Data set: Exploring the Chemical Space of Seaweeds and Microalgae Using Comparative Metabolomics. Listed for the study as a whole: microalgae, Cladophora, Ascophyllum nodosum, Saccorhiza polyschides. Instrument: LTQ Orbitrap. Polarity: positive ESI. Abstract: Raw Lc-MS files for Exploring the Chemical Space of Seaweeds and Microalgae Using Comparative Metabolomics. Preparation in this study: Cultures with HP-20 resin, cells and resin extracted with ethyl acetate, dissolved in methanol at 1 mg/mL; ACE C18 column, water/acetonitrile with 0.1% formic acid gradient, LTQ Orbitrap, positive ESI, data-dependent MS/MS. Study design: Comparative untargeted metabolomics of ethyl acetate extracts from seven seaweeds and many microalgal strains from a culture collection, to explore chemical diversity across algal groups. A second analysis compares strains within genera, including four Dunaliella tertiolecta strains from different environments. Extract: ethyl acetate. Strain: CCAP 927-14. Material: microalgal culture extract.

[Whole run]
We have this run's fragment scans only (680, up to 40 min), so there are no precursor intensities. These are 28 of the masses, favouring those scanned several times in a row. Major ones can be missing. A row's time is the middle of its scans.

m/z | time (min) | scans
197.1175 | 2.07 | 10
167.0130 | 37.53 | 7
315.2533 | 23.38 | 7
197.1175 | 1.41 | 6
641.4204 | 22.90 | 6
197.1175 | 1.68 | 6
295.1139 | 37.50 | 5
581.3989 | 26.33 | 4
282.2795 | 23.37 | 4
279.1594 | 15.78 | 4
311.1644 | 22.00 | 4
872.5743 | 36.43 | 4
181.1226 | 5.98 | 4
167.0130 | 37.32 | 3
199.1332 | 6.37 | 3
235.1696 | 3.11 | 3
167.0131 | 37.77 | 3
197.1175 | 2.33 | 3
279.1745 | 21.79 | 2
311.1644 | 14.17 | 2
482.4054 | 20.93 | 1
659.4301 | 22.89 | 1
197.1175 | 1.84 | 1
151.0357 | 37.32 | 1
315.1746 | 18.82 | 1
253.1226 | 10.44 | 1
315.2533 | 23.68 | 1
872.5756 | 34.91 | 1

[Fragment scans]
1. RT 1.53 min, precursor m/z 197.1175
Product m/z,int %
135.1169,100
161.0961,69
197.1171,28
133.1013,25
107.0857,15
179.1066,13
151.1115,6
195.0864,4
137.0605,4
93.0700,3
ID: Formula C11H16O3, ion [M+H]+. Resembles Loliolide (CC1(C)CC(O)CC2(C)OC(=O)C=C12) but not peak for peak; possibly an isomer.
Fragment ions: 197.1171 C11H17O3+ precursor; 179.1066 C11H15O2+; 161.0961 C11H13O+; 151.1115 C10H15O+; 137.0605 C8H9O2+; 135.1169 C10H15+; 133.1013 C10H13+; 107.0857 C8H11+; 93.0700 C7H9+

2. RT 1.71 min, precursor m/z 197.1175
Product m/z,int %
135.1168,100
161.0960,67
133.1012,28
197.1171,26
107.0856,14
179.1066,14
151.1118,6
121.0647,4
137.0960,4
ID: Level 3: C11H16O3 | [M+H]+ | Loliolide or isomer | CC1(C)CC(O)CC2(C)OC(=O)C=C12.
Fragment ions: 197.1171 C11H17O3+ precursor; 179.1066 C11H15O2+; 161.0960 C11H13O+; 151.1118 C10H15O+; 137.0960 C9H13O+; 135.1168 C10H15+; 133.1012 C10H13+; 121.0647 C8H9O+; 107.0856 C8H11+

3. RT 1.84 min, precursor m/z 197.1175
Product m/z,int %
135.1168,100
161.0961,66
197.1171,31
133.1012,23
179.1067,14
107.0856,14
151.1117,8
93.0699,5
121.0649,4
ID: [M+H]+ of C11H16O3. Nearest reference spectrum Loliolide, CC1(C)CC(O)CC2(C)OC(=O)C=C12; the fit is partial, so an isomer is as likely.
Fragment ions: 197.1171 C11H17O3+ precursor; 179.1067 C11H15O2+; 161.0961 C11H13O+; 151.1117 C10H15O+; 135.1168 C10H15+; 133.1012 C10H13+; 121.0649 C8H9O+; 107.0856 C8H11+; 93.0699 C7H9+

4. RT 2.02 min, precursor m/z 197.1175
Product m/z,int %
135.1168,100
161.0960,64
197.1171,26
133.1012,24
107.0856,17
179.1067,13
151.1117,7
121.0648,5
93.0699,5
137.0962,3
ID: Loliolide, C11H16O3, [M+H]+, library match (level 2). SMILES CC1(C)CC(O)CC2(C)OC(=O)C=C12.
Fragment ions: 197.1171 C11H17O3+ precursor; 179.1067 C11H15O2+; 161.0960 C11H13O+; 151.1117 C10H15O+; 137.0962 C9H13O+; 135.1168 C10H15+; 133.1012 C10H13+; 121.0648 C8H9O+; 107.0856 C8H11+; 93.0699 C7H9+

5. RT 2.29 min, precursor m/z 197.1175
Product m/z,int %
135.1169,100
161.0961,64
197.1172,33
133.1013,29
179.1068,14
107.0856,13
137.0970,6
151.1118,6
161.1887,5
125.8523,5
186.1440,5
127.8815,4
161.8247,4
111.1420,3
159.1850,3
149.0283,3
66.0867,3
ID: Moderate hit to Loliolide, CC1(C)CC(O)CC2(C)OC(=O)C=C12; C11H16O3 as [M+H]+. The formula is firmer than the structure.
Fragment ions: 197.1172 C11H17O3+ precursor; 179.1068 C11H15O2+; 161.0961 C11H13O+; 151.1118 C10H15O+; 137.0970 C9H13O+; 135.1169 C10H15+; 133.1013 C10H13+; 107.0856 C8H11+

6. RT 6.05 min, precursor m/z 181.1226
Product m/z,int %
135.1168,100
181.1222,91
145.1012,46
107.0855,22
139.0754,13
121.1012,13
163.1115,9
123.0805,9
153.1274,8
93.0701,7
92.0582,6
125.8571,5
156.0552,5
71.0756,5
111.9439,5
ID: [M+H]+ of C11H16O2, probably Dihydroactinidiolide, CC1(C)CCCC2(C)OC(=O)C=C12. (p = 0.80).
Fragment ions: 181.1222 C11H17O2+ precursor; 163.1115 C11H15O+; 153.1274 C10H17O+; 145.1012 C11H13+; 139.0754 C8H11O2+; 135.1168 C10H15+; 123.0805 C8H11O+; 121.1012 C9H13+; 107.0855 C8H11+; 93.0701 C7H9+
Structure candidates for C11H16O2 [M+H]+, most likely first: Dihydroactinidiolide, CC1(C)CCCC2(C)OC(=O)C=C12 (0.80); other (0.20)

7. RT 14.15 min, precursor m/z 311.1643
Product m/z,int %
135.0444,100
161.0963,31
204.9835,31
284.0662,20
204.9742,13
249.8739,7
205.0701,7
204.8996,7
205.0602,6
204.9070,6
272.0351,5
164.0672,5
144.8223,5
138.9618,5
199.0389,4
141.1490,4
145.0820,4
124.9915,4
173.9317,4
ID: [M+H]+ of C20H22O3, probably Avobenzone, COc1ccc(C(=O)CC(=O)c2ccc(C(C)(C)C)cc2)cc1. This scan alone may not settle the call. (p = 0.84).
Fragment ions: 199.0389 C12H7O3+; 161.0963 C11H13O+; 135.0444 C8H7O2+ methylenedioxybenzyl or methoxybenzoyl
Structure candidates for C20H22O3 [M+H]+, most likely first: Avobenzone, COc1ccc(C(=O)CC(=O)c2ccc(C(C)(C)C)cc2)cc1 (0.84); other (0.16)

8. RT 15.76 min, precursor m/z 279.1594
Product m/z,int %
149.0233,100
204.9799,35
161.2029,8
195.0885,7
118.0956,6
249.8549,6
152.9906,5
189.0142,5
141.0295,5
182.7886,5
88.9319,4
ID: Ion C16H23O4+, likely [M+H]+ of C16H22O4; structure open. (p = 0.94). Likely class: Benzene and substituted derivatives.
Fragment ions: 149.0233 C8H5O3+
Structure candidates for C16H22O4 [M+H]+, most likely first: Octyl hydrogen phthalate, CCCCCCCCOC(=O)c1ccccc1C(=O)O (0.14); Diisobutyl phthalate, CC(C)COC(=O)c1ccccc1C(=O)OCC(C)C (0.04); Dibutyl phthalate, CCCCOC(=O)c1ccccc1C(=O)OCCCC (0.03); other (0.79)

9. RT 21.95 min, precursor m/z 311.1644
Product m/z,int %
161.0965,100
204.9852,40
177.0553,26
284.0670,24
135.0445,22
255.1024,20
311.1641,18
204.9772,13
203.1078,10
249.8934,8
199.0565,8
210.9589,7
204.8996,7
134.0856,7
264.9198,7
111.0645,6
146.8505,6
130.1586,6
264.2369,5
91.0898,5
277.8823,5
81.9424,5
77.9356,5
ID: [M+H]+ of C20H22O3; a weak lead is Avobenzone, COc1ccc(C(=O)CC(=O)c2ccc(C(C)(C)C)cc2)cc1 or something close to it. (p = 0.60).
Fragment ions: 311.1641 C20H23O3+ precursor; 255.1024 C16H15O3+; 177.0553 C10H9O3+; 161.0965 C11H13O+; 135.0445 C8H7O2+
Structure candidates for C20H22O3 [M+H]+, most likely first: Avobenzone, COc1ccc(C(=O)CC(=O)c2ccc(C(C)(C)C)cc2)cc1 (0.47); other (0.53)

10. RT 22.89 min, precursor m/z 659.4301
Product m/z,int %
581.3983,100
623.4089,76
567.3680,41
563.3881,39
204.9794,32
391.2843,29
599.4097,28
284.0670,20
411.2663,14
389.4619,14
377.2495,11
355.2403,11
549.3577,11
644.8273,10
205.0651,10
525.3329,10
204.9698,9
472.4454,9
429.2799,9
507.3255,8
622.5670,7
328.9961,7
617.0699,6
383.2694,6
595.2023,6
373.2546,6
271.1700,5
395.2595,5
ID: Tentatively Fucoxanthin, CC(=O)OC1CC(C)(C)C(=C=CC(C)=CC=CC(C)=CC=CC=C(C)C=CC=C(C)C(=O)CC23OC2(C)CC(O)CC3(C)C)C(C)(O)C1 (C42H58O6, [M+H]+). (p = 0.67).
Fragment ions: 623.4089 C42H55O4+; 599.4097 C40H55O4+; 581.3983 C40H53O3+; 567.3680 C35H51O6+; 563.3881 C40H51O2+; 549.3577 C35H49O5+; 429.2799 C30H37O2+; 391.2843 C24H39O4+; 271.1700 C18H23O2+; 205.0651 C15H9O+
Structure candidates for C42H58O6 [M+H]+, most likely first: Fucoxanthin, CC(=O)OC1CC(C)(C)C(=C=CC(C)=CC=CC(C)=CC=CC=C(C)C=CC=C(C)C(=O)CC23OC2(C)CC(O)CC3(C)C)C(C)(O)C1 (0.67); other (0.33)

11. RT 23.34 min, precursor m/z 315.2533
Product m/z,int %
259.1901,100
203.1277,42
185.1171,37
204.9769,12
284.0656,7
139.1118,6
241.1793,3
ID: [M+H]+, C18H34O4, CCCCOC(=O)CCCCCCCCC(=O)OCCCC, Dibutyl sebacate [level 2].
Fragment ions: 259.1901 C14H27O4+; 241.1793 C14H25O3+; 203.1277 C10H19O4+; 185.1171 C10H17O3+; 139.1118 C9H15O+

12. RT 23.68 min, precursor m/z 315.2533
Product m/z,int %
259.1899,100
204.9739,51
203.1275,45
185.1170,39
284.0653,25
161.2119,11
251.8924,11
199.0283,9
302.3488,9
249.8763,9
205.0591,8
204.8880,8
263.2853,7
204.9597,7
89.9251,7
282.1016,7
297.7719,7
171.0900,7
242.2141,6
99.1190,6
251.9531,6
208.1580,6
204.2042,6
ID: [M+H]+ of C18H34O4; a weak lead is Dibutyl sebacate, CCCCOC(=O)CCCCCCCCC(=O)OCCCC or something close to it. (p = 0.60).
Fragment ions: 259.1899 C14H27O4+; 203.1275 C10H19O4+; 185.1170 C10H17O3+
Structure candidates for C18H34O4 [M+H]+, most likely first: Dibutyl sebacate, CCCCOC(=O)CCCCCCCCC(=O)OCCCC (0.39); other (0.61)

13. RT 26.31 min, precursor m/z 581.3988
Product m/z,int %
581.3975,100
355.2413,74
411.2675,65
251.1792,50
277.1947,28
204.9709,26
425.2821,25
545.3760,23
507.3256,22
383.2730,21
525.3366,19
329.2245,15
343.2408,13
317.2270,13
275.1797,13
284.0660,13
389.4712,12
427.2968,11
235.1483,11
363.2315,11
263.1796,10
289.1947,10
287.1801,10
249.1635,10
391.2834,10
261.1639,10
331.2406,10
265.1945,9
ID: Ion C40H53O3+, likely [M+H]+ of C40H52O3; structure open. (p = 0.82).
Fragment ions: 581.3975 C40H53O3+ precursor; 525.3366 C36H45O3+; 507.3256 C36H43O2+; 411.2675 C30H35O+; 383.2730 C29H35+; 363.2315 C25H31O2+; 355.2413 C27H31+; 317.2270 C24H29+; 289.1947 C22H25+; 287.1801 C22H23+; 277.1947 C21H25+; 275.1797 C21H23+; 265.1945 C20H25+; 263.1796 C20H23+; 261.1639 C20H21+; 251.1792 C19H23+; 249.1635 C19H21+; 235.1483 C18H19+

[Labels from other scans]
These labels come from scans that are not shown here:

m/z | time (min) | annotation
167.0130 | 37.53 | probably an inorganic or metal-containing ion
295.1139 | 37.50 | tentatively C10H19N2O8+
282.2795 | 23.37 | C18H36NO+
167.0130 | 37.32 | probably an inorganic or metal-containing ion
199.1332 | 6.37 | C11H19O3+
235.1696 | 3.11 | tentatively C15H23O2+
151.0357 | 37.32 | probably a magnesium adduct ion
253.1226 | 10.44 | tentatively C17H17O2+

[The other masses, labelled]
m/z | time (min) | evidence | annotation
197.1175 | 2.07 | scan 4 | putatively Loliolide, C11H16O3 [M+H]+
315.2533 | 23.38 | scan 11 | putatively Dibutyl sebacate, C18H34O4 [M+H]+, usually a lab contaminant
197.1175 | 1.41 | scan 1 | tentatively Loliolide or an isomer, C11H16O3 [M+H]+
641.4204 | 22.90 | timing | probably [M+H-H2O]+ of the molecule that gives 659.4301 (tentatively Fucoxanthin)
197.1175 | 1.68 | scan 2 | tentatively Loliolide or an isomer, C11H16O3 [M+H]+
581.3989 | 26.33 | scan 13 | probably C40H52O3 [M+H]+
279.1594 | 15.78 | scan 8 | probably C16H22O4 [M+H]+
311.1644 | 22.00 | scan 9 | tentatively Avobenzone or an isomer, C20H22O3 [M+H]+
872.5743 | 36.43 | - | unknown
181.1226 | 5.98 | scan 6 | likely Dihydroactinidiolide, C11H16O2 [M+H]+
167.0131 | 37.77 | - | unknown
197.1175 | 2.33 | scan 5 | tentatively Loliolide or an isomer, C11H16O3 [M+H]+
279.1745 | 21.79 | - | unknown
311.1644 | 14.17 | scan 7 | likely Avobenzone, C20H22O3 [M+H]+
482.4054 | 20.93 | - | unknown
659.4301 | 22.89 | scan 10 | tentatively Fucoxanthin, C42H58O6 [M+H]+
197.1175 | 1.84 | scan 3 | tentatively Loliolide or an isomer, C11H16O3 [M+H]+
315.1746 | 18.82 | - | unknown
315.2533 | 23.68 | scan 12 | tentatively Dibutyl sebacate or an isomer, C18H34O4 [M+H]+, usually a lab contaminant
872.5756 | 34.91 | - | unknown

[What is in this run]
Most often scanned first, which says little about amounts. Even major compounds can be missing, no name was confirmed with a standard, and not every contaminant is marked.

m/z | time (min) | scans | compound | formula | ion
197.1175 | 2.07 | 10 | putatively Loliolide | C11H16O3 | [M+H]+
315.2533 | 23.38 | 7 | putatively Dibutyl sebacate, usually a lab contaminant | C18H34O4 | [M+H]+
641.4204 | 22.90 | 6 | tentatively Fucoxanthin | C42H58O6 | probably [M+H-H2O]+
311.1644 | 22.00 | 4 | tentatively Avobenzone or an isomer | C20H22O3 | [M+H]+
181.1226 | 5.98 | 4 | likely Dihydroactinidiolide | C11H16O2 | [M+H]+